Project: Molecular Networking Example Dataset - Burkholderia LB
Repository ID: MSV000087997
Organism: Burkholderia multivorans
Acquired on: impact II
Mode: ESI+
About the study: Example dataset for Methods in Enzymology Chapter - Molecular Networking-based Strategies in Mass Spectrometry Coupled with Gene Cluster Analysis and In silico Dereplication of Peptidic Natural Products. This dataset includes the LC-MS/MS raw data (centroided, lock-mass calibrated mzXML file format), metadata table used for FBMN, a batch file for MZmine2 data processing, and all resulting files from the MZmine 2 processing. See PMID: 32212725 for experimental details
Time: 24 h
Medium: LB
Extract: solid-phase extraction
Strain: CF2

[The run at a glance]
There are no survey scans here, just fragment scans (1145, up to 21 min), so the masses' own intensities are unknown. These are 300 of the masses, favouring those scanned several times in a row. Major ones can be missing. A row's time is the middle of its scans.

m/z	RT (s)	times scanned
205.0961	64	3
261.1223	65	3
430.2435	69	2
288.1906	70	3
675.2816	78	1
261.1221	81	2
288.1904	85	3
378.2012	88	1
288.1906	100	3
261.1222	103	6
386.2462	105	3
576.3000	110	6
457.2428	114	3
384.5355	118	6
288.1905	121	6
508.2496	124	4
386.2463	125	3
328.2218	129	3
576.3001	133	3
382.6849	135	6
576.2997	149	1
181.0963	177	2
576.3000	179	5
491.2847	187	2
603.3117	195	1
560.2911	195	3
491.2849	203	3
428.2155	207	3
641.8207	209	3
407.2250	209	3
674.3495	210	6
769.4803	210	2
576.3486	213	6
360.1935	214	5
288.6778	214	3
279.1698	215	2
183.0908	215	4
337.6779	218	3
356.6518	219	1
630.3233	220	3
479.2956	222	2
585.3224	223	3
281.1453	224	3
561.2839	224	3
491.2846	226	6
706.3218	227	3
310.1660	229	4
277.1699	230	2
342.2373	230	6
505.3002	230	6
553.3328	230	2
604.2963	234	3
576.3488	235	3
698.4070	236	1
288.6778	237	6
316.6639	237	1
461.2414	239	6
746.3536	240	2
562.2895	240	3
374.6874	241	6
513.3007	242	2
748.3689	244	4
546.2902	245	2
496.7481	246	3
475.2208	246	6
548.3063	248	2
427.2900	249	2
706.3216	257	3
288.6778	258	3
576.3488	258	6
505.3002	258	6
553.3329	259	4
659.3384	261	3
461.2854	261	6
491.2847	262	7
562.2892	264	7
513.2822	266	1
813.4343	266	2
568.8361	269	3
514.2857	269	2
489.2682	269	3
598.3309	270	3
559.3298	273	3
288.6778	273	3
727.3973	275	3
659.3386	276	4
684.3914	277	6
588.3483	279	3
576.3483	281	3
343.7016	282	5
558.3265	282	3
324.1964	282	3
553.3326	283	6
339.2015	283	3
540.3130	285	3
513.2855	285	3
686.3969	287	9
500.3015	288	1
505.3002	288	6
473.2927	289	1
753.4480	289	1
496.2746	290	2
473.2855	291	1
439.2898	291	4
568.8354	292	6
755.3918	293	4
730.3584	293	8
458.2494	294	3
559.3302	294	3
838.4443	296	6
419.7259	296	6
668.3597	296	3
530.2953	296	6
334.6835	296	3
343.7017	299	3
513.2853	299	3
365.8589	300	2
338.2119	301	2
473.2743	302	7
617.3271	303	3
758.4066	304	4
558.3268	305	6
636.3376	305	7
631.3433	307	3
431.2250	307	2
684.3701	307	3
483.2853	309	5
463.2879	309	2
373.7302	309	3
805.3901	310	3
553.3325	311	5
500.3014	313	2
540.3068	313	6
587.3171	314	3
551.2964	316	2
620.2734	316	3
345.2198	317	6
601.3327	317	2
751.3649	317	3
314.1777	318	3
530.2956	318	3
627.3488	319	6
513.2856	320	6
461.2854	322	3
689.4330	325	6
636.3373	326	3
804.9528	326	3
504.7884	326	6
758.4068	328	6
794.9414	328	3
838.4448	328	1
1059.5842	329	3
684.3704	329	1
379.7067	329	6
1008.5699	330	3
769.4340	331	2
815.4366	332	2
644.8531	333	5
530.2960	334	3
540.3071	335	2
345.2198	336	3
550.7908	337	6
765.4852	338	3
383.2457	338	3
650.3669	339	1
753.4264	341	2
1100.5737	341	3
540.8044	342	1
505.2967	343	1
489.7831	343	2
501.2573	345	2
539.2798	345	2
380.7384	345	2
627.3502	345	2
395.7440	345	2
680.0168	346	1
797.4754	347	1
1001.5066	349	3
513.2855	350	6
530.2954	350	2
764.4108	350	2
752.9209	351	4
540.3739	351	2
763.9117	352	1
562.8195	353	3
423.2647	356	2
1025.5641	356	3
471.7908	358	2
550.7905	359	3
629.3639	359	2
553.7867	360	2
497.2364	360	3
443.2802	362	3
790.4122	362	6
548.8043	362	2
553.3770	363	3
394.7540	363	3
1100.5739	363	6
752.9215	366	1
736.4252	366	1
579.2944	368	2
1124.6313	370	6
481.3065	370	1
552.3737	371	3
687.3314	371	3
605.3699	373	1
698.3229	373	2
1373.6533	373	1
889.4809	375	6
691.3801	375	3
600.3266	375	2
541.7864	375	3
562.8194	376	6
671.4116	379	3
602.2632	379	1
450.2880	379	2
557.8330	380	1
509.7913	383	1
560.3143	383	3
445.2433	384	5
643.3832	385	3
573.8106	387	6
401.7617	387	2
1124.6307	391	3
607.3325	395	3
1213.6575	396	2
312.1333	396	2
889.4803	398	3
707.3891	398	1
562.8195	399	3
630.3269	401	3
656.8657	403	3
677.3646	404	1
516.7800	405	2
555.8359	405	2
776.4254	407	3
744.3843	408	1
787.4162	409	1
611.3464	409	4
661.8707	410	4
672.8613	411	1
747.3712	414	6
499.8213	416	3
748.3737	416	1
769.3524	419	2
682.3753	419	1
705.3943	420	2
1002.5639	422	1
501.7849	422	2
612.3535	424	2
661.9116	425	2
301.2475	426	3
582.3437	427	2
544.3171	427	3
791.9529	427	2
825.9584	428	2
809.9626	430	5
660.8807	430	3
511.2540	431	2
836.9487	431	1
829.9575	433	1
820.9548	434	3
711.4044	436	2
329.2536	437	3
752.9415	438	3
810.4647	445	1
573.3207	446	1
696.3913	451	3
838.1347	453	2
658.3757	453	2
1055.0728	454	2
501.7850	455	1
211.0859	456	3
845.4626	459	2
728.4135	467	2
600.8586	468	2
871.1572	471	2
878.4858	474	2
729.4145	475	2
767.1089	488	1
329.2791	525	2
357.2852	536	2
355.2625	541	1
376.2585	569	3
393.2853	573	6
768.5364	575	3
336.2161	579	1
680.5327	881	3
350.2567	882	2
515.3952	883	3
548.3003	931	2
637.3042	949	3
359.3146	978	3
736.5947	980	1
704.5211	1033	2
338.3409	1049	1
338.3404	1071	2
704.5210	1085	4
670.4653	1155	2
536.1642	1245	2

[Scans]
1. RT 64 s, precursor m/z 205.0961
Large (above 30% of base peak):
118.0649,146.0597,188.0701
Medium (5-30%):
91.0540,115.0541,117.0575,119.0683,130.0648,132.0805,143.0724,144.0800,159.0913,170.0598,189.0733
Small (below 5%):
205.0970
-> Putatively Tryptophan (C11H12N2O2, [M+H]+): NC(Cc1c[nH]c2ccccc12)C(=O)O. Class: Organoheterocyclic compounds / Indoles and derivatives.
Assigned peaks:
m/z 91.0540 C7H7+ (C4H6N2O2 lost)
m/z 115.0541 C9H7+ (C2H6N2O2 lost)
m/z 118.0649 C8H8N+ (*c1c[nH]c2ccccc12)
m/z 130.0648 C9H8N+ indolylmethyl (quinolinium)
m/z 132.0805 C9H10N+ (*Cc1c[nH]c2ccccc12)
m/z 143.0724 C10H9N+•
m/z 144.0800 C10H10N+ (CH3NO2 lost)
m/z 146.0597 C9H8NO+ (C2H5NO lost)
m/z 159.0913 C10H11N2+ tryptophan immonium
m/z 170.0598 C11H8NO+ (H2O + NH3 lost)
m/z 188.0701 C11H10NO2+ (NH3 lost)
m/z 205.0970 precursor

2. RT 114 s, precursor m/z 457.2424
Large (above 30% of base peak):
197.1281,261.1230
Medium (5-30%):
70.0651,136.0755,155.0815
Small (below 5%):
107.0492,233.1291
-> Tentatively Mabetailiamide, CC(C)C1NC(=O)C2CCCN2C(=O)C(Cc2ccc(O)cc2)NC(=O)C2CCCN2C1=O or a related isomer (C24H32N4O5, [M+H]+). Likely class: Carboxylic acids and derivatives.
Assigned peaks:
m/z 70.0651 C4H8N+
m/z 107.0492 C7H7O+
m/z 136.0755 C8H10NO+
m/z 155.0815 C7H11N2O2+
m/z 197.1281 C10H17N2O2+
m/z 261.1230 C14H17N2O3+ (C10H16N2O2 lost)

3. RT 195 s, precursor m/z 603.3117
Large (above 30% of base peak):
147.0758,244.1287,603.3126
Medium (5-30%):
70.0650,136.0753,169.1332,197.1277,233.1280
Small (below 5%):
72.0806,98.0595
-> Likely CC(C)C(N)C(=O)N1CCCC1C(=O)NC(Cc1ccc(O)cc1)C(=O)N1CCCC1C(=O)NC(CCC(N)=O)C(=O)O or a close isomer (C29H42N6O8, [M+H]+). Likely class: Polypeptides.
Assigned peaks:
m/z 70.0650 C4H8N+
m/z 136.0753 C8H10NO+
m/z 147.0758 C5H11N2O3+
m/z 169.1332 C9H17N2O+
m/z 197.1277 C10H17N2O2+
m/z 233.1280 C13H17N2O2+
m/z 244.1287 C10H18N3O4+
m/z 603.3126 precursor

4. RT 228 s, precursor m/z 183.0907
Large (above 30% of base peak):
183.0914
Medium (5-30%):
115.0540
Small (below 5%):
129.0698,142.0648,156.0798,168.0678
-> C12H10N2, seen as [M+H]+; assigned to Harman, Cc1nccc2c1[nH]c1ccccc12. Likely class: Harmala alkaloids.
Assigned peaks:
m/z 115.0540 C9H7+ (C3H4N2 lost)
m/z 142.0648 C10H8N+ (C2H3N lost)
m/z 168.0678 C11H8N2+•
m/z 183.0914 precursor
Structure candidates for C12H10N2 [M+H]+, most likely first:
92% Harman, Cc1nccc2c1[nH]c1ccccc12
8% other

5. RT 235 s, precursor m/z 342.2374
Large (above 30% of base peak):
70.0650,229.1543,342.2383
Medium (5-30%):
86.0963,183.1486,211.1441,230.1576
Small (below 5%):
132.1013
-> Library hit: diprotin A; C17H31N3O4; [M+H]+; CCC(C)C(N)C(=O)N1CCCC1C(=O)NC(C(=O)O)C(C)CC. Stereochemistry is not determined. Compound class: Carboxylic acids and derivatives.
Assigned peaks:
m/z 70.0650 C4H8N+
m/z 86.0963 C5H12N+
m/z 132.1013 C6H14NO2+
m/z 183.1486 C10H19N2O+ (C7H13NO3 lost)
m/z 211.1441 C11H19N2O2+ (C6H13NO2 lost)
m/z 229.1543 C11H21N2O3+ (C6H11NO lost)
m/z 342.2383 precursor

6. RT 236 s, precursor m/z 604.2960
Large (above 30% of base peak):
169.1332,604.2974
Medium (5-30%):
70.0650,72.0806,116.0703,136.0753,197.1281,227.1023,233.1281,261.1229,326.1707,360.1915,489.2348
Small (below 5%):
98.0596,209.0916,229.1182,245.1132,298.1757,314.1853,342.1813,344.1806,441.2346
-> Likely beta-casochemotide-1, CC(C)C(NC(=O)C1CCCN1C(=O)C(N)Cc1ccc(O)cc1)C(=O)NC(CCC(=O)O)C(=O)N1CCCC1C(=O)O or a close isomer (C29H41N5O9, [M+H]+). Likely class: Polypeptides.
Assigned peaks:
m/z 70.0650 C4H8N+
m/z 72.0806 C4H10N+
m/z 116.0703 C5H10NO2+
m/z 136.0753 C8H10NO+
m/z 169.1332 C9H17N2O+
m/z 197.1281 C10H17N2O2+
m/z 209.0916 C10H13N2O3+
m/z 227.1023 C10H15N2O4+
m/z 229.1182 C10H17N2O4+
m/z 233.1281 C13H17N2O2+
m/z 245.1132 C10H17N2O5+
m/z 261.1229 C14H17N2O3+
m/z 298.1757 C14H24N3O4+
m/z 314.1853 C18H24N3O2+
m/z 326.1707 C15H24N3O5+
m/z 342.1813 C19H24N3O3+
m/z 360.1915 C19H26N3O4+
m/z 604.2974 precursor

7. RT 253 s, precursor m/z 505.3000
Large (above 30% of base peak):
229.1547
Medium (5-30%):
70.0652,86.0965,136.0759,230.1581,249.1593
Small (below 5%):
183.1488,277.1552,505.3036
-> Tentatively CCC(C)C(NC(=O)C1CCCN1C(=O)C(NC(=O)C(N)Cc1ccc(O)cc1)C(C)CC)C(=O)O or a related isomer (C26H40N4O6, [M+H]+).
Assigned peaks:
m/z 70.0652 C4H8N+
m/z 86.0965 C5H12N+
m/z 136.0759 C8H10NO+
m/z 229.1547 C11H21N2O3+
m/z 249.1593 C14H21N2O2+
m/z 505.3036 precursor

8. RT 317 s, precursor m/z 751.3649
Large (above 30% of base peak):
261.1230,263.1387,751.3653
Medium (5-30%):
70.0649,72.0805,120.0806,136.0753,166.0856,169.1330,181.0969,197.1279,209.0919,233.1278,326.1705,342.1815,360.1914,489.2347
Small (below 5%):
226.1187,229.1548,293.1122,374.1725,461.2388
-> Likely CC(C)C(NC(=O)C1CCCN1C(=O)C(N)Cc1ccc(O)cc1)C(=O)NC(CCC(=O)O)C(=O)N1CCCC1C(=O)NC(Cc1ccccc1)C(=O)O or a close isomer (C38H50N6O10, [M+H]+).
Assigned peaks:
m/z 70.0649 C4H8N+
m/z 72.0805 C4H10N+
m/z 120.0806 C8H10N+
m/z 136.0753 C8H10NO+
m/z 166.0856 C9H12NO2+
m/z 169.1330 C9H17N2O+
m/z 181.0969 C9H13N2O2+
m/z 197.1279 C10H17N2O2+
m/z 209.0919 C10H13N2O3+
m/z 226.1187 C10H16N3O3+
m/z 229.1548 C11H21N2O3+
m/z 233.1278 C13H17N2O2+
m/z 261.1230 C14H17N2O3+
m/z 263.1387 C14H19N2O3+
m/z 293.1122 C14H17N2O5+
m/z 326.1705 C15H24N3O5+
m/z 342.1815 C19H24N3O3+
m/z 360.1914 C19H26N3O4+
m/z 751.3653 precursor

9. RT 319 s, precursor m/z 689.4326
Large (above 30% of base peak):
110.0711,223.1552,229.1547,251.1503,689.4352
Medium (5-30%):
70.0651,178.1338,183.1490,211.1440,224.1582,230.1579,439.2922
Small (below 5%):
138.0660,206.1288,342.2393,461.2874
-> Tentatively CC(C)CC(NC(=O)C1CCCN1C(=O)C(CC(C)C)NC(=O)C1CCCN1C(=O)C(CC(C)C)NC(=O)C(N)Cc1cnc[nH]1)C(=O)O or a related isomer (C34H56N8O7, [M+H]+).
Assigned peaks:
m/z 70.0651 C4H8N+
m/z 110.0711 C5H8N3+
m/z 138.0660 C6H8N3O+
m/z 178.1338 C10H16N3+
m/z 183.1490 C10H19N2O+
m/z 211.1440 C11H19N2O2+
m/z 223.1552 C11H19N4O+
m/z 229.1547 C11H21N2O3+
m/z 251.1503 C12H19N4O2+
m/z 689.4352 precursor
Structure candidates for C34H56N8O7 [M+H]+, most likely first:
31% CC(C)CC(NC(=O)C1CCCN1C(=O)C(CC(C)C)NC(=O)C1CCCN1C(=O)C(CC(C)C)NC(=O)C(N)Cc1cnc[nH]1)C(=O)O
4% CC(C)CC(N)C(=O)NC(Cc1cnc[nH]1)C(=O)NC(CC(C)C)C(=O)N1CCCC1C(=O)NC(CC(C)C)C(=O)N1CCCC1C(=O)O
65% other

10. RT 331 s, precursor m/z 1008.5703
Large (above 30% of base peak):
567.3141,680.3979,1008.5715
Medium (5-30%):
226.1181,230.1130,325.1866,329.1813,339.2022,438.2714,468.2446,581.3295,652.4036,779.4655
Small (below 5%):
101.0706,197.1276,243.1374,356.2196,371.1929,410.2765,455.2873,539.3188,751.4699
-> Tentatively CCC(C)C(NC(=O)C(CCC(=O)O)NC(=O)C(CC(C)C)NC(=O)C(CCC(N)=O)NC(=O)C1CCCN1C(=O)C(N)C(C)C)C(=O)NC(C(=O)N1CCCC1C(=O)NC(CC(N)=O)C(=O)O)C(C)C or a related isomer (C46H77N11O14, [M+H]+).
Assigned peaks:
m/z 101.0706 C4H9N2O+
m/z 197.1276 C10H17N2O2+
m/z 226.1181 C10H16N3O3+
m/z 230.1130 C9H16N3O4+
m/z 243.1374 C16H19O2+
m/z 1008.5715 precursor
Structure candidates for C46H77N11O14 [M+H]+, most likely first:
26% CCC(C)C(NC(=O)C(CCC(=O)O)NC(=O)C(CC(C)C)NC(=O)C(CCC(N)=O)NC(=O)C1CCCN1C(=O)C(N)C(C)C)C(=O)NC(C(=O)N1CCCC1C(=O)NC(CC(N)=O)C(=O)O)C(C)C
74% other

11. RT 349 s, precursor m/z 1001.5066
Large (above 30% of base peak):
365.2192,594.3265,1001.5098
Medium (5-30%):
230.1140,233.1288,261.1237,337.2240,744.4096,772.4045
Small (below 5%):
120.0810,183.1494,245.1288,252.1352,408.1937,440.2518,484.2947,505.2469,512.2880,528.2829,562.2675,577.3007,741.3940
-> Tentatively CCC(C)C(NC(=O)C1CCCN1C(=O)CNC(=O)C1CCCN1C(=O)C(Cc1ccccc1)NC(=O)C1CCCN1C(=O)C(N)Cc1ccc(O)cc1)C(=O)N1CCCC1C(=O)NC(CC(N)=O)C(=O)O or a related isomer (C50H68N10O12, [M+H]+). Likely class: Carboxylic acids and derivatives.
Assigned peaks:
m/z 120.0810 C8H10N+
m/z 183.1494 C10H19N2O+
m/z 233.1288 C13H17N2O2+
m/z 245.1288 C14H17N2O2+
m/z 261.1237 C14H17N2O3+
m/z 1001.5098 precursor
Structure candidates for C50H68N10O12 [M+H]+, most likely first:
38% CCC(C)C(NC(=O)C1CCCN1C(=O)CNC(=O)C1CCCN1C(=O)C(Cc1ccccc1)NC(=O)C1CCCN1C(=O)C(N)Cc1ccc(O)cc1)C(=O)N1CCCC1C(=O)NC(CC(N)=O)C(=O)O
62% other

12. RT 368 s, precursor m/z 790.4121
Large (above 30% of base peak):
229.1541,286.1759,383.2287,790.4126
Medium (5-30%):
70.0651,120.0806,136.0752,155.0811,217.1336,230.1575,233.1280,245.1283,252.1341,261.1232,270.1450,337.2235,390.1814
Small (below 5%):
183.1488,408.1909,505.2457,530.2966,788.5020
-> Likely CCC(C)C(NC(=O)C1CCCN1C(=O)CNC(=O)C1CCCN1C(=O)C(Cc1ccccc1)NC(=O)C1CCCN1C(=O)C(N)Cc1ccc(O)cc1)C(=O)O or a close isomer (C41H55N7O9, [M+H]+).
Assigned peaks:
m/z 70.0651 C4H8N+
m/z 120.0806 C8H10N+
m/z 136.0752 C8H10NO+
m/z 155.0811 C7H11N2O2+
m/z 183.1488 C10H19N2O+
m/z 217.1336 C13H17N2O+
m/z 229.1541 C11H21N2O3+
m/z 233.1280 C13H17N2O2+
m/z 245.1283 C14H17N2O2+
m/z 252.1341 C12H18N3O3+
m/z 261.1232 C14H17N2O3+
m/z 337.2235 C17H29N4O3+
m/z 390.1814 C23H24N3O3+
m/z 530.2966 C27H40N5O6+
m/z 790.4126 precursor

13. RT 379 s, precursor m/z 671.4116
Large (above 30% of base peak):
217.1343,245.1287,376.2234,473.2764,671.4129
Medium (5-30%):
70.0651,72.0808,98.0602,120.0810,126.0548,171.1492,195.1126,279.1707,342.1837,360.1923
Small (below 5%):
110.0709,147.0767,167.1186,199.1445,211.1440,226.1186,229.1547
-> Tentatively CC(C)CC(NC(=O)C(Cc1ccccc1)NC(=O)C1CCCN1C(=O)C1CCCN1C(=O)C(NC(=O)C(N)C(C)C)C(C)C)C(=O)O or a related isomer (C35H54N6O7, [M+H]+). Likely class: Polypeptides.
Assigned peaks:
m/z 70.0651 C4H8N+
m/z 72.0808 C4H10N+
m/z 98.0602 C5H8NO+
m/z 120.0810 C8H10N+
m/z 126.0548 C6H8NO2+
m/z 171.1492 C9H19N2O+
m/z 195.1126 C10H15N2O2+
m/z 199.1445 C10H19N2O2+
m/z 229.1547 C11H21N2O3+
m/z 245.1287 C14H17N2O2+
m/z 279.1707 C15H23N2O3+
m/z 342.1837 C24H24NO+
m/z 671.4129 precursor

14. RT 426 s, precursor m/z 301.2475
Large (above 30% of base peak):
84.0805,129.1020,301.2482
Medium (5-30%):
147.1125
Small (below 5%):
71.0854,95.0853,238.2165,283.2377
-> Neutral formula C16H32N2O3 ([M+H]+); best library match Lys-C10:0, SMILES CCCCCCCCCC(=O)NC(CCCCN)C(=O)O. Alternative with the same formula: C10:0 N-Acyl Lysine (CCCCCCCCCC(=O)NCCCCC(N)C(=O)O).
Assigned peaks:
m/z 71.0854 C5H11+
m/z 84.0805 C5H10N+
m/z 95.0853 C7H11+
m/z 129.1020 C6H13N2O+ (C10H20O2 lost)
m/z 147.1125 C6H15N2O2+ (C10H18O lost)
m/z 238.2165 C15H28NO+ (CH5NO2 lost)
m/z 283.2377 C16H31N2O2+ (H2O lost)
m/z 301.2482 precursor

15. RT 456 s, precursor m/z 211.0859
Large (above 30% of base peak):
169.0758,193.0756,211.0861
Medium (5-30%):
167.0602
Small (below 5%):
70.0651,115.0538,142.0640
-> C13H10N2O, seen as [M+H]+; assigned to 1-acetyl beta carboline, CC(=O)c1nccc2c1[nH]c1ccccc12. Likely class: Harmala alkaloids.
Assigned peaks:
m/z 115.0538 C9H7+ (C4H4N2O lost)
m/z 167.0602 C11H7N2+ (C2H4O lost)
m/z 169.0758 C11H9N2+ (C2H2O lost)
m/z 193.0756 C13H9N2+ (H2O lost)
m/z 211.0861 precursor
Structure candidates for C13H10N2O [M+H]+, most likely first:
92% 1-acetyl beta carboline, CC(=O)c1nccc2c1[nH]c1ccccc12
8% other

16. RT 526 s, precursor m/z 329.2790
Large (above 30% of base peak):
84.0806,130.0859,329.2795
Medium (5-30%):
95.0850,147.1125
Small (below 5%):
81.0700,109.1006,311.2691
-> Tentatively Lauroyl Lysine, CCCCCCCCCCCC(=O)NCCCCC(N)C(=O)O or a related isomer (C18H36N2O3, [M+H]+). Likely class: Carboxylic acids and derivatives.
Assigned peaks:
m/z 84.0806 C5H10N+
m/z 95.0850 C7H11+
m/z 130.0859 C6H12NO2+ (C12H25NO lost)
m/z 147.1125 C6H15N2O2+ (C12H22O lost)
m/z 329.2795 precursor

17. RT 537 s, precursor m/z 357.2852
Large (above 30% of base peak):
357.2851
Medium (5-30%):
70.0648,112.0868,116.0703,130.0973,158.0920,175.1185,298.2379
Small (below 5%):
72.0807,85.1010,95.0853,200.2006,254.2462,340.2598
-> Level 3: C18H36N4O3 | [M+H]+ | Arg-C12:0 or isomer | CCCCCCCCCCCC(=O)NC(CCCN=C(N)N)C(=O)O Branching and double-bond position are not determined by this spectrum. (Carboxylic acids and derivatives).
Assigned peaks:
m/z 70.0648 C4H8N+
m/z 72.0807 C4H10N+
m/z 85.1010 C6H13+
m/z 95.0853 C7H11+
m/z 112.0868 C5H10N3+
m/z 116.0703 C5H10NO2+
m/z 130.0973 C5H12N3O+
m/z 158.0920 C6H12N3O2+ (C12H25NO lost)
m/z 175.1185 C6H15N4O2+ (C12H22O lost)
m/z 200.2006 C12H26NO+ (C6H11N3O2 lost)
m/z 298.2379 C17H32NO3+ (CH5N3 lost)
m/z 340.2598 C18H34N3O3+ (NH3 lost)
m/z 357.2851 precursor

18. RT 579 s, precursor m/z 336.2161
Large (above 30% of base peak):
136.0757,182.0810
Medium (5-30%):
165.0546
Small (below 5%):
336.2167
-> Likely C10:0 N-Acyl Tyrosine, CCCCCCCCCC(=O)NC(Cc1ccc(O)cc1)C(=O)O (C19H29NO4, [M+H]+). Likely class: Carboxylic acids and derivatives.
Assigned peaks:
m/z 136.0757 C8H10NO+ tyrosine immonium
m/z 165.0546 C9H9O3+ (*C(Cc1ccc(O)cc1)C(=O)O)
m/z 182.0810 C9H12NO3+ (*NC(Cc1ccc(O)cc1)C(=O)O)
m/z 336.2167 precursor
Structure candidates for C19H29NO4 [M+H]+, most likely first:
75% C10:0 N-Acyl Tyrosine, CCCCCCCCCC(=O)NC(Cc1ccc(O)cc1)C(=O)O
25% other

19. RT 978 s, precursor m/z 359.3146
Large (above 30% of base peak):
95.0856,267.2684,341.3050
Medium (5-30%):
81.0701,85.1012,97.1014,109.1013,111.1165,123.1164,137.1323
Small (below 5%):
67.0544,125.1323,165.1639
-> Likely the lipid MG 18:0 (C21H42O4, [M+H]+).
Assigned peaks:
m/z 67.0544 C5H7+
m/z 81.0701 C6H9+
m/z 85.1012 C6H13+
m/z 95.0856 C7H11+
m/z 97.1014 C7H13+
m/z 109.1013 C8H13+
m/z 111.1165 C8H15+
m/z 123.1164 C9H15+
m/z 125.1323 C9H17+
m/z 137.1323 C10H17+
m/z 267.2684 C18H35O+ (C3H8O3 lost)
m/z 341.3050 C21H41O3+ (H2O lost)

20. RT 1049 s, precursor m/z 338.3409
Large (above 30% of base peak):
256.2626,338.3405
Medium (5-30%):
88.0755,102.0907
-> Likely N-cyclohexylhexadecanamide, CCCCCCCCCCCCCCCC(=O)NC1CCCCC1 or a close isomer (C22H43NO, [M+H]+). Likely class: Fatty Acyls.
Assigned peaks:
m/z 88.0755 C4H10NO+
m/z 102.0907 C5H12NO+
m/z 256.2626 C16H34NO+ (C6H10 lost)
m/z 338.3405 precursor

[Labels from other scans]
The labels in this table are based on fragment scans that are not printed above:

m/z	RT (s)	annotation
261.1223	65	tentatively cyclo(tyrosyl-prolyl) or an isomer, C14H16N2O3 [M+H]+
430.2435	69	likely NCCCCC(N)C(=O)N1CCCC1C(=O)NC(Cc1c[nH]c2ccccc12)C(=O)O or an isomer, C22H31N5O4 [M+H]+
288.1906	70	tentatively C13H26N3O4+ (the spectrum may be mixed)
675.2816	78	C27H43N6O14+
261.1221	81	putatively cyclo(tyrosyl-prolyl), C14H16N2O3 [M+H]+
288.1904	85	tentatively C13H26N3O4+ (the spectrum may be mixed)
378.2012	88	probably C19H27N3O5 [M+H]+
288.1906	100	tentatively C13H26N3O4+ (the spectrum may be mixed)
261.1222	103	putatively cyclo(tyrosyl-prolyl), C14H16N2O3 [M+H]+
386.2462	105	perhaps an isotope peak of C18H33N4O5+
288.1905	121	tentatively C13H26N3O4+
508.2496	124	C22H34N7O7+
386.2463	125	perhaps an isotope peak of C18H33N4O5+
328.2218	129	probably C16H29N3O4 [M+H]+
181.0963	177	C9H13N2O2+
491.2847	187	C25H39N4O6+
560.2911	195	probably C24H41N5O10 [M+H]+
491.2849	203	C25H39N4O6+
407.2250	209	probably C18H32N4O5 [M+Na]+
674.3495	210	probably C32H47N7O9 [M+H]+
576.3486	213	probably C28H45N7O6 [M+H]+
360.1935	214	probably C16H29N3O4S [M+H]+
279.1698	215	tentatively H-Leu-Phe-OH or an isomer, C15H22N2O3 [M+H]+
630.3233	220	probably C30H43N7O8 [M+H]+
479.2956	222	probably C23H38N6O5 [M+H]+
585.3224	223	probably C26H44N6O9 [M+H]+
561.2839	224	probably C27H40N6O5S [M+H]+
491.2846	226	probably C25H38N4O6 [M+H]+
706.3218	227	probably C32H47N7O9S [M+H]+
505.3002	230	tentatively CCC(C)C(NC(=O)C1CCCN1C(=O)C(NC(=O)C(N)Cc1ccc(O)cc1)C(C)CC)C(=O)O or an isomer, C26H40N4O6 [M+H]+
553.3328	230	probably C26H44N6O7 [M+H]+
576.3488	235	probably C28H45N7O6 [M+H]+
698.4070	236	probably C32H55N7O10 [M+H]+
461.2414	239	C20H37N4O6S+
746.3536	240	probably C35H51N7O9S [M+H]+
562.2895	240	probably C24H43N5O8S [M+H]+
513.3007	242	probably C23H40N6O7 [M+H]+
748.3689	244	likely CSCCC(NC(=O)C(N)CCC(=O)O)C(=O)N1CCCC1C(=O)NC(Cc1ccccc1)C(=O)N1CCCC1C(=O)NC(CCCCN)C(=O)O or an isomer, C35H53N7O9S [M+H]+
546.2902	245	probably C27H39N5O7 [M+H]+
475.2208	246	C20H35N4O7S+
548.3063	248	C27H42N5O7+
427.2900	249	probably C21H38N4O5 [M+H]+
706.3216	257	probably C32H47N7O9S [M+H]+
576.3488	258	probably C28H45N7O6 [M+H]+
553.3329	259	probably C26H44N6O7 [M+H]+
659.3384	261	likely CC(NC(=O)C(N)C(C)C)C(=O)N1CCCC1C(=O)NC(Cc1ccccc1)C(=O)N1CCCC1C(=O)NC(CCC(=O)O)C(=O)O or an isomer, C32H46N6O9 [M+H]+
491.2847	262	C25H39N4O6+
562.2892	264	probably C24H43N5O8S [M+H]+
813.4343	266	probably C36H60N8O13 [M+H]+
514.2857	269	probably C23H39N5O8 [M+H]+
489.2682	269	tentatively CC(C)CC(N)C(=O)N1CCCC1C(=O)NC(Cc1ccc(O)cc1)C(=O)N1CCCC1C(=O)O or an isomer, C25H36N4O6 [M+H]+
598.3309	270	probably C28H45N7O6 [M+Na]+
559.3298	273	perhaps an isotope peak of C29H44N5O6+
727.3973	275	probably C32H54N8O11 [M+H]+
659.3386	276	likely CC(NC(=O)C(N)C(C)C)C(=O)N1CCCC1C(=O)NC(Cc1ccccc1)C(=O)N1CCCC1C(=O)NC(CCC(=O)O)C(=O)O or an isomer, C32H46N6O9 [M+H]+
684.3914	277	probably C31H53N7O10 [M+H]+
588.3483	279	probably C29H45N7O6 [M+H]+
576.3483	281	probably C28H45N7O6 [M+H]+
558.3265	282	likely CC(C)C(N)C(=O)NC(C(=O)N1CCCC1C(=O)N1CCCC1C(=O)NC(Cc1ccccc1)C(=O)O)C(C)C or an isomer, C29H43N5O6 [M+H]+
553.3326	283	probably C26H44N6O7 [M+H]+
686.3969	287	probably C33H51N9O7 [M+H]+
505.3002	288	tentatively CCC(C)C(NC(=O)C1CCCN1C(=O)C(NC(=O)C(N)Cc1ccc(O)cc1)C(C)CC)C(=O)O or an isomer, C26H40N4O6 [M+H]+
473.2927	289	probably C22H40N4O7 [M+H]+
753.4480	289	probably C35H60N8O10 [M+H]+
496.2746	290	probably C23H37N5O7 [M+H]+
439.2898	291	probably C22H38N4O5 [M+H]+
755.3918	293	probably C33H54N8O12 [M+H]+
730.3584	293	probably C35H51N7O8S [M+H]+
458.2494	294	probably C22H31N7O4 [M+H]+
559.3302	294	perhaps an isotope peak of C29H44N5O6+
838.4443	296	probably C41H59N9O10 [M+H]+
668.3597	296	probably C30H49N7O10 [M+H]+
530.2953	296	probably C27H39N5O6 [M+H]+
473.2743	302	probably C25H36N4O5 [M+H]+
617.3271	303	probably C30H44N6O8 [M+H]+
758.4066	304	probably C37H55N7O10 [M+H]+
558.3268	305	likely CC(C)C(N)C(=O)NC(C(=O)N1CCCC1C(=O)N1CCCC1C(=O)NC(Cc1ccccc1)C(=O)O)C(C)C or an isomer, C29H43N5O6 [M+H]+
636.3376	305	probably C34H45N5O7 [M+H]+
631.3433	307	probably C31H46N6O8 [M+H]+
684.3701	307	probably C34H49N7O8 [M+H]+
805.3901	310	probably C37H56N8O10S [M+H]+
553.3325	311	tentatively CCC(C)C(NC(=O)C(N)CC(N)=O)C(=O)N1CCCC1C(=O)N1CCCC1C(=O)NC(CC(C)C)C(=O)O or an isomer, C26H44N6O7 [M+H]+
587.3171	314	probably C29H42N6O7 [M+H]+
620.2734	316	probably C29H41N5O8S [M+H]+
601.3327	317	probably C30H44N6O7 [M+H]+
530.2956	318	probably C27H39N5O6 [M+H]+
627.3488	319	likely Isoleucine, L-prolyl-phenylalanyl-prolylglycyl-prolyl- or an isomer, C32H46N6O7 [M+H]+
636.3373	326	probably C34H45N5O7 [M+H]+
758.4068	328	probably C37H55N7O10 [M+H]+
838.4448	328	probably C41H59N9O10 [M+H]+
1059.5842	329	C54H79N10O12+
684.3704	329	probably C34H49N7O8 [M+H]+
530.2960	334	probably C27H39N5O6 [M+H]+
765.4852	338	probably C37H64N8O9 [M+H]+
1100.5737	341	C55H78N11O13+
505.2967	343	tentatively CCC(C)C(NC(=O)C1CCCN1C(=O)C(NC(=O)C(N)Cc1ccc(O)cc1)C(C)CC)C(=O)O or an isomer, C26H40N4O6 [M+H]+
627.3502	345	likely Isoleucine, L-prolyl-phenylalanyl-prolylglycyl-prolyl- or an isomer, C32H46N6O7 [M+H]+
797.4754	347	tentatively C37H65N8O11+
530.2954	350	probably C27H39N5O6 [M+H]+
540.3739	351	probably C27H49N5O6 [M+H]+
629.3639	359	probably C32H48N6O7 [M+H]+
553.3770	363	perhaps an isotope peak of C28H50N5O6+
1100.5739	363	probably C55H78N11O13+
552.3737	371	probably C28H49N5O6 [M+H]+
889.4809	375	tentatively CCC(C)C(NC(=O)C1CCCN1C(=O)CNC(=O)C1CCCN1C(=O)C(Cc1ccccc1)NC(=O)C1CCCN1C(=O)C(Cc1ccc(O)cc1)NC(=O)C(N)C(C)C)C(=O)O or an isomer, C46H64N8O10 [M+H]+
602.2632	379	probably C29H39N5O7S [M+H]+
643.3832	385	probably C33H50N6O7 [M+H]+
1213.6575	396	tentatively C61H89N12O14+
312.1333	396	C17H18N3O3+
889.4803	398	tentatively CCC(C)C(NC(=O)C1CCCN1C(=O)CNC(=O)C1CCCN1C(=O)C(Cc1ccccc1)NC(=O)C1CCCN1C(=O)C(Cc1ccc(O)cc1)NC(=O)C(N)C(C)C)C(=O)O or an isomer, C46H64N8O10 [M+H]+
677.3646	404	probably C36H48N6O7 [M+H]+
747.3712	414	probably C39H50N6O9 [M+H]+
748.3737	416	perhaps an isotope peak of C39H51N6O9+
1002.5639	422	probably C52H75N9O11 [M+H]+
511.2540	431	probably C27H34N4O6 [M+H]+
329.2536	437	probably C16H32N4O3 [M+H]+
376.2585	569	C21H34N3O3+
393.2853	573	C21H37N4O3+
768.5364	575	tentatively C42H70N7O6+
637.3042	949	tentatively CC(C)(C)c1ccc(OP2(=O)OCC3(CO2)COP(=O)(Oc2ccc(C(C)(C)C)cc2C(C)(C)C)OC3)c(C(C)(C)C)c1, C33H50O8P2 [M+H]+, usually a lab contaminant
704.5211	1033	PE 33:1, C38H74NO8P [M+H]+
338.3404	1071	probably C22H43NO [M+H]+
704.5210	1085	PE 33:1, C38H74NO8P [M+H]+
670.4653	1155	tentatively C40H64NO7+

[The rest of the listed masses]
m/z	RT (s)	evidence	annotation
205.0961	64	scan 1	putatively Tryptophan, C11H12N2O2 [M+H]+
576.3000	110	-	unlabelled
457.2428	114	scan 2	tentatively Mabetailiamide or an isomer, C24H32N4O5 [M+H]+
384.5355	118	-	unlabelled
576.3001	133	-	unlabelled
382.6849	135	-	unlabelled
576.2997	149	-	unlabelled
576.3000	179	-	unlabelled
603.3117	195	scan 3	likely CC(C)C(N)C(=O)N1CCCC1C(=O)NC(Cc1ccc(O)cc1)C(=O)N1CCCC1C(=O)NC(CCC(N)=O)C(=O)O or an isomer, C29H42N6O8 [M+H]+
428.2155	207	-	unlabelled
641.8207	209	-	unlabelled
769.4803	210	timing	probably [2M+H]+ of the molecule that gives 407.2250 (C18H32N4O5)
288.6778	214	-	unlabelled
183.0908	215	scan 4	Harman, C12H10N2 [M+H]+
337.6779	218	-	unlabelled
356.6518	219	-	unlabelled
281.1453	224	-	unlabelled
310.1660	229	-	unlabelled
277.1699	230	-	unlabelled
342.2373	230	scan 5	putatively diprotin A or an isomer, C17H31N3O4 [M+H]+
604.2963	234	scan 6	likely beta-casochemotide-1 or an isomer, C29H41N5O9 [M+H]+
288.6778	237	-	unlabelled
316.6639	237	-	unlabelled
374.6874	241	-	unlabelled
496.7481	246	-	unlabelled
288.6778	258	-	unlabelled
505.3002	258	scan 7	tentatively CCC(C)C(NC(=O)C1CCCN1C(=O)C(NC(=O)C(N)Cc1ccc(O)cc1)C(C)CC)C(=O)O or an isomer, C26H40N4O6 [M+H]+
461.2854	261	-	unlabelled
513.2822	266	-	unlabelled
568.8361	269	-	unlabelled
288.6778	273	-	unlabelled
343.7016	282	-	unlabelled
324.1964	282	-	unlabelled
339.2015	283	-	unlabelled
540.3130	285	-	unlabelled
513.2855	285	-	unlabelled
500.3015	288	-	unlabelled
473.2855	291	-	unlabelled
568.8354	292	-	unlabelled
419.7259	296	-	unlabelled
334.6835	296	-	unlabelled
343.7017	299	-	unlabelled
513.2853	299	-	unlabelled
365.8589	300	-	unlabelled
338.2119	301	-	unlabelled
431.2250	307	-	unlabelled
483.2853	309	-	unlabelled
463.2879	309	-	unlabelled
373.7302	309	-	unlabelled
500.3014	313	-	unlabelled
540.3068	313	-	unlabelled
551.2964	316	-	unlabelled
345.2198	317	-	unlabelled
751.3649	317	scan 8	likely CC(C)C(NC(=O)C1CCCN1C(=O)C(N)Cc1ccc(O)cc1)C(=O)NC(CCC(=O)O)C(=O)N1CCCC1C(=O)NC(Cc1ccccc1)C(=O)O or an isomer, C38H50N6O10 [M+H]+
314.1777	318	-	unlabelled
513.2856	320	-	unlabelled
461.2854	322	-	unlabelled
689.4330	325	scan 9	tentatively CC(C)CC(NC(=O)C1CCCN1C(=O)C(CC(C)C)NC(=O)C1CCCN1C(=O)C(CC(C)C)NC(=O)C(N)Cc1cnc[nH]1)C(=O)O or an isomer, C34H56N8O7 [M+H]+
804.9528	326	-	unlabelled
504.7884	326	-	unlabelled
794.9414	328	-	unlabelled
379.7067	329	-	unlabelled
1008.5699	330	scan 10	tentatively CCC(C)C(NC(=O)C(CCC(=O)O)NC(=O)C(CC(C)C)NC(=O)C(CCC(N)=O)NC(=O)C1CCCN1C(=O)C(N)C(C)C)C(=O)NC(C(=O)N1CCCC1C(=O)NC(CC(N)=O)C(=O)O)C(C)C or an isomer, C46H77N11O14 [M+H]+
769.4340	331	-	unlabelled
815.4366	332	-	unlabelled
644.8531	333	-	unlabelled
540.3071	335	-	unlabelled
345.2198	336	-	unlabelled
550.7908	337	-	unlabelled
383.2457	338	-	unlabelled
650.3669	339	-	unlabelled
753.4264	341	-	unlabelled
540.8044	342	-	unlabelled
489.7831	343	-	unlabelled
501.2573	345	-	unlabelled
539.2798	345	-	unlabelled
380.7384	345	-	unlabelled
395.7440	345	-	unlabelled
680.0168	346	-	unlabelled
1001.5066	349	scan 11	tentatively CCC(C)C(NC(=O)C1CCCN1C(=O)CNC(=O)C1CCCN1C(=O)C(Cc1ccccc1)NC(=O)C1CCCN1C(=O)C(N)Cc1ccc(O)cc1)C(=O)N1CCCC1C(=O)NC(CC(N)=O)C(=O)O or an isomer, C50H68N10O12 [M+H]+
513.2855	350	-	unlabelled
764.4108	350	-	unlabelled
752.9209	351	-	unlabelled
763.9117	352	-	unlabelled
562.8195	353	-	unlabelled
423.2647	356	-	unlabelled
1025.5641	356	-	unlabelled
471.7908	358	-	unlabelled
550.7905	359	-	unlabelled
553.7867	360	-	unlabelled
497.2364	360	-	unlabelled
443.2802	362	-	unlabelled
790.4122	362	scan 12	likely CCC(C)C(NC(=O)C1CCCN1C(=O)CNC(=O)C1CCCN1C(=O)C(Cc1ccccc1)NC(=O)C1CCCN1C(=O)C(N)Cc1ccc(O)cc1)C(=O)O or an isomer, C41H55N7O9 [M+H]+
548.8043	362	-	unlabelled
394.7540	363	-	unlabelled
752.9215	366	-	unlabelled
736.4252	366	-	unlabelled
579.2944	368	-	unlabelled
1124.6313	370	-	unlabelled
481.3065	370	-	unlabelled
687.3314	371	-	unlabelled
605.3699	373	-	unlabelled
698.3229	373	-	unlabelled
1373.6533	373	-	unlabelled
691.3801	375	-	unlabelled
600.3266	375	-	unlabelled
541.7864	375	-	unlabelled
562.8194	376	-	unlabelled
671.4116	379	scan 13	tentatively CC(C)CC(NC(=O)C(Cc1ccccc1)NC(=O)C1CCCN1C(=O)C1CCCN1C(=O)C(NC(=O)C(N)C(C)C)C(C)C)C(=O)O or an isomer, C35H54N6O7 [M+H]+
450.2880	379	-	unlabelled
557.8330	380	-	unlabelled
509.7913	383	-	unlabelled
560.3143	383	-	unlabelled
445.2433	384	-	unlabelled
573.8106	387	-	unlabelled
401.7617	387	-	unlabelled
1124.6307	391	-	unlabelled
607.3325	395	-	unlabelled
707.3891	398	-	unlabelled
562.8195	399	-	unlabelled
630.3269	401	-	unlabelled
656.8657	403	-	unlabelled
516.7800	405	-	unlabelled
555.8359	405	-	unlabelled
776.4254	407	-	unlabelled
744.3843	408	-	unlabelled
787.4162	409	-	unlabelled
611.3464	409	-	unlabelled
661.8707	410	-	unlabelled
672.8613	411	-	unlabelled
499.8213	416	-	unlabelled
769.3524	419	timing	probably [M+Na]+ of the molecule that gives 747.3712 (C39H50N6O9)
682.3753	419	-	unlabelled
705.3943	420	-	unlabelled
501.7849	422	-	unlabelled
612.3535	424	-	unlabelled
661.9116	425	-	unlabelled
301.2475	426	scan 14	putatively Lys-C10:0 or an isomer, C16H32N2O3 [M+H]+
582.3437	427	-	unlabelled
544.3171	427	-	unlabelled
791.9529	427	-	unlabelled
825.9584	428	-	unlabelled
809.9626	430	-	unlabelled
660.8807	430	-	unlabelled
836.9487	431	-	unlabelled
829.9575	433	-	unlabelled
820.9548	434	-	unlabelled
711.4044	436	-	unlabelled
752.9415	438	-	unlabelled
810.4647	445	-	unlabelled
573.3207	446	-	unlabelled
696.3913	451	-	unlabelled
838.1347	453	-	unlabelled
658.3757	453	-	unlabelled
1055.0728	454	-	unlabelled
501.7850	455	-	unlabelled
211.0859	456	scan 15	1-acetyl beta carboline, C13H10N2O [M+H]+
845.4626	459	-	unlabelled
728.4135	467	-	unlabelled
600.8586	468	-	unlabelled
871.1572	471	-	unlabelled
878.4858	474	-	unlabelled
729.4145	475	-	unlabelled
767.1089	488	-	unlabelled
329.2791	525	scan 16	tentatively Lauroyl Lysine or an isomer, C18H36N2O3 [M+H]+
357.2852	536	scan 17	tentatively Arg-C12:0 or an isomer, C18H36N4O3 [M+H]+
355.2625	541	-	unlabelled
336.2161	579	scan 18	likely C10:0 N-Acyl Tyrosine, C19H29NO4 [M+H]+
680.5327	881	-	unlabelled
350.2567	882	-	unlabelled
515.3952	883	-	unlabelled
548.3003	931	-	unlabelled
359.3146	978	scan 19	likely MG 18:0, C21H42O4 [M+H]+
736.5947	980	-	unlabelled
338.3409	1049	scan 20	likely N-cyclohexylhexadecanamide or an isomer, C22H43NO [M+H]+, usually a lab contaminant
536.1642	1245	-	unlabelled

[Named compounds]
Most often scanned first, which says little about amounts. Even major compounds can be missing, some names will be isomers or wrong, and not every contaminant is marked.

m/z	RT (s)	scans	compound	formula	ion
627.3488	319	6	likely Isoleucine, L-prolyl-phenylalanyl-prolylglycyl-prolyl- or an isomer	C32H46N6O7	[M+H]+
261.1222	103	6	putatively cyclo(tyrosyl-prolyl)	C14H16N2O3	[M+H]+
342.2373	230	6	putatively diprotin A or an isomer	C17H31N3O4	[M+H]+
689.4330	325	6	tentatively CC(C)CC(NC(=O)C1CCCN1C(=O)C(CC(C)C)NC(=O)C1CCCN1C(=O)C(CC(C)C)NC(=O)C(N)Cc1cnc[nH]1)C(=O)O or an isomer	C34H56N8O7	[M+H]+
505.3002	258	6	tentatively CCC(C)C(NC(=O)C1CCCN1C(=O)C(NC(=O)C(N)Cc1ccc(O)cc1)C(C)CC)C(=O)O or an isomer	C26H40N4O6	[M+H]+
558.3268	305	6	likely CC(C)C(N)C(=O)NC(C(=O)N1CCCC1C(=O)N1CCCC1C(=O)NC(Cc1ccccc1)C(=O)O)C(C)C or an isomer	C29H43N5O6	[M+H]+
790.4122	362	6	likely CCC(C)C(NC(=O)C1CCCN1C(=O)CNC(=O)C1CCCN1C(=O)C(Cc1ccccc1)NC(=O)C1CCCN1C(=O)C(N)Cc1ccc(O)cc1)C(=O)O or an isomer	C41H55N7O9	[M+H]+
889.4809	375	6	tentatively CCC(C)C(NC(=O)C1CCCN1C(=O)CNC(=O)C1CCCN1C(=O)C(Cc1ccccc1)NC(=O)C1CCCN1C(=O)C(Cc1ccc(O)cc1)NC(=O)C(N)C(C)C)C(=O)O or an isomer	C46H64N8O10	[M+H]+
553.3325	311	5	tentatively CCC(C)C(NC(=O)C(N)CC(N)=O)C(=O)N1CCCC1C(=O)N1CCCC1C(=O)NC(CC(C)C)C(=O)O or an isomer	C26H44N6O7	[M+H]+
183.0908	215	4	Harman	C12H10N2	[M+H]+
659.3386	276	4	likely CC(NC(=O)C(N)C(C)C)C(=O)N1CCCC1C(=O)NC(Cc1ccccc1)C(=O)N1CCCC1C(=O)NC(CCC(=O)O)C(=O)O or an isomer	C32H46N6O9	[M+H]+
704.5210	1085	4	PE 33:1	C38H74NO8P	[M+H]+
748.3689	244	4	likely CSCCC(NC(=O)C(N)CCC(=O)O)C(=O)N1CCCC1C(=O)NC(Cc1ccccc1)C(=O)N1CCCC1C(=O)NC(CCCCN)C(=O)O or an isomer	C35H53N7O9S	[M+H]+
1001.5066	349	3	tentatively CCC(C)C(NC(=O)C1CCCN1C(=O)CNC(=O)C1CCCN1C(=O)C(Cc1ccccc1)NC(=O)C1CCCN1C(=O)C(N)Cc1ccc(O)cc1)C(=O)N1CCCC1C(=O)NC(CC(N)=O)C(=O)O or an isomer	C50H68N10O12	[M+H]+
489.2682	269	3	tentatively CC(C)CC(N)C(=O)N1CCCC1C(=O)NC(Cc1ccc(O)cc1)C(=O)N1CCCC1C(=O)O or an isomer	C25H36N4O6	[M+H]+
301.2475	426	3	putatively Lys-C10:0 or an isomer	C16H32N2O3	[M+H]+
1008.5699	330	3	tentatively CCC(C)C(NC(=O)C(CCC(=O)O)NC(=O)C(CC(C)C)NC(=O)C(CCC(N)=O)NC(=O)C1CCCN1C(=O)C(N)C(C)C)C(=O)NC(C(=O)N1CCCC1C(=O)NC(CC(N)=O)C(=O)O)C(C)C or an isomer	C46H77N11O14	[M+H]+
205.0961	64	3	putatively Tryptophan	C11H12N2O2	[M+H]+
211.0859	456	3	1-acetyl beta carboline	C13H10N2O	[M+H]+
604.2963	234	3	likely beta-casochemotide-1 or an isomer	C29H41N5O9	[M+H]+
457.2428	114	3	tentatively Mabetailiamide or an isomer	C24H32N4O5	[M+H]+
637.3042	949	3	tentatively CC(C)(C)c1ccc(OP2(=O)OCC3(CO2)COP(=O)(Oc2ccc(C(C)(C)C)cc2C(C)(C)C)OC3)c(C(C)(C)C)c1, usually a lab contaminant	C33H50O8P2	[M+H]+
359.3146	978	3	likely MG 18:0	C21H42O4	[M+H]+
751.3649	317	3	likely CC(C)C(NC(=O)C1CCCN1C(=O)C(N)Cc1ccc(O)cc1)C(=O)NC(CCC(=O)O)C(=O)N1CCCC1C(=O)NC(Cc1ccccc1)C(=O)O or an isomer	C38H50N6O10	[M+H]+
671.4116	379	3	tentatively CC(C)CC(NC(=O)C(Cc1ccccc1)NC(=O)C1CCCN1C(=O)C1CCCN1C(=O)C(NC(=O)C(N)C(C)C)C(C)C)C(=O)O or an isomer	C35H54N6O7	[M+H]+
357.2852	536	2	tentatively Arg-C12:0 or an isomer	C18H36N4O3	[M+H]+
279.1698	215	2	tentatively H-Leu-Phe-OH or an isomer	C15H22N2O3	[M+H]+
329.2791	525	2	tentatively Lauroyl Lysine or an isomer	C18H36N2O3	[M+H]+
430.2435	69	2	likely NCCCCC(N)C(=O)N1CCCC1C(=O)NC(Cc1c[nH]c2ccccc12)C(=O)O or an isomer	C22H31N5O4	[M+H]+
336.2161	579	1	likely C10:0 N-Acyl Tyrosine	C19H29NO4	[M+H]+
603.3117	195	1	likely CC(C)C(N)C(=O)N1CCCC1C(=O)NC(Cc1ccc(O)cc1)C(=O)N1CCCC1C(=O)NC(CCC(N)=O)C(=O)O or an isomer	C29H42N6O8	[M+H]+
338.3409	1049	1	likely N-cyclohexylhexadecanamide or an isomer, usually a lab contaminant	C22H43NO	[M+H]+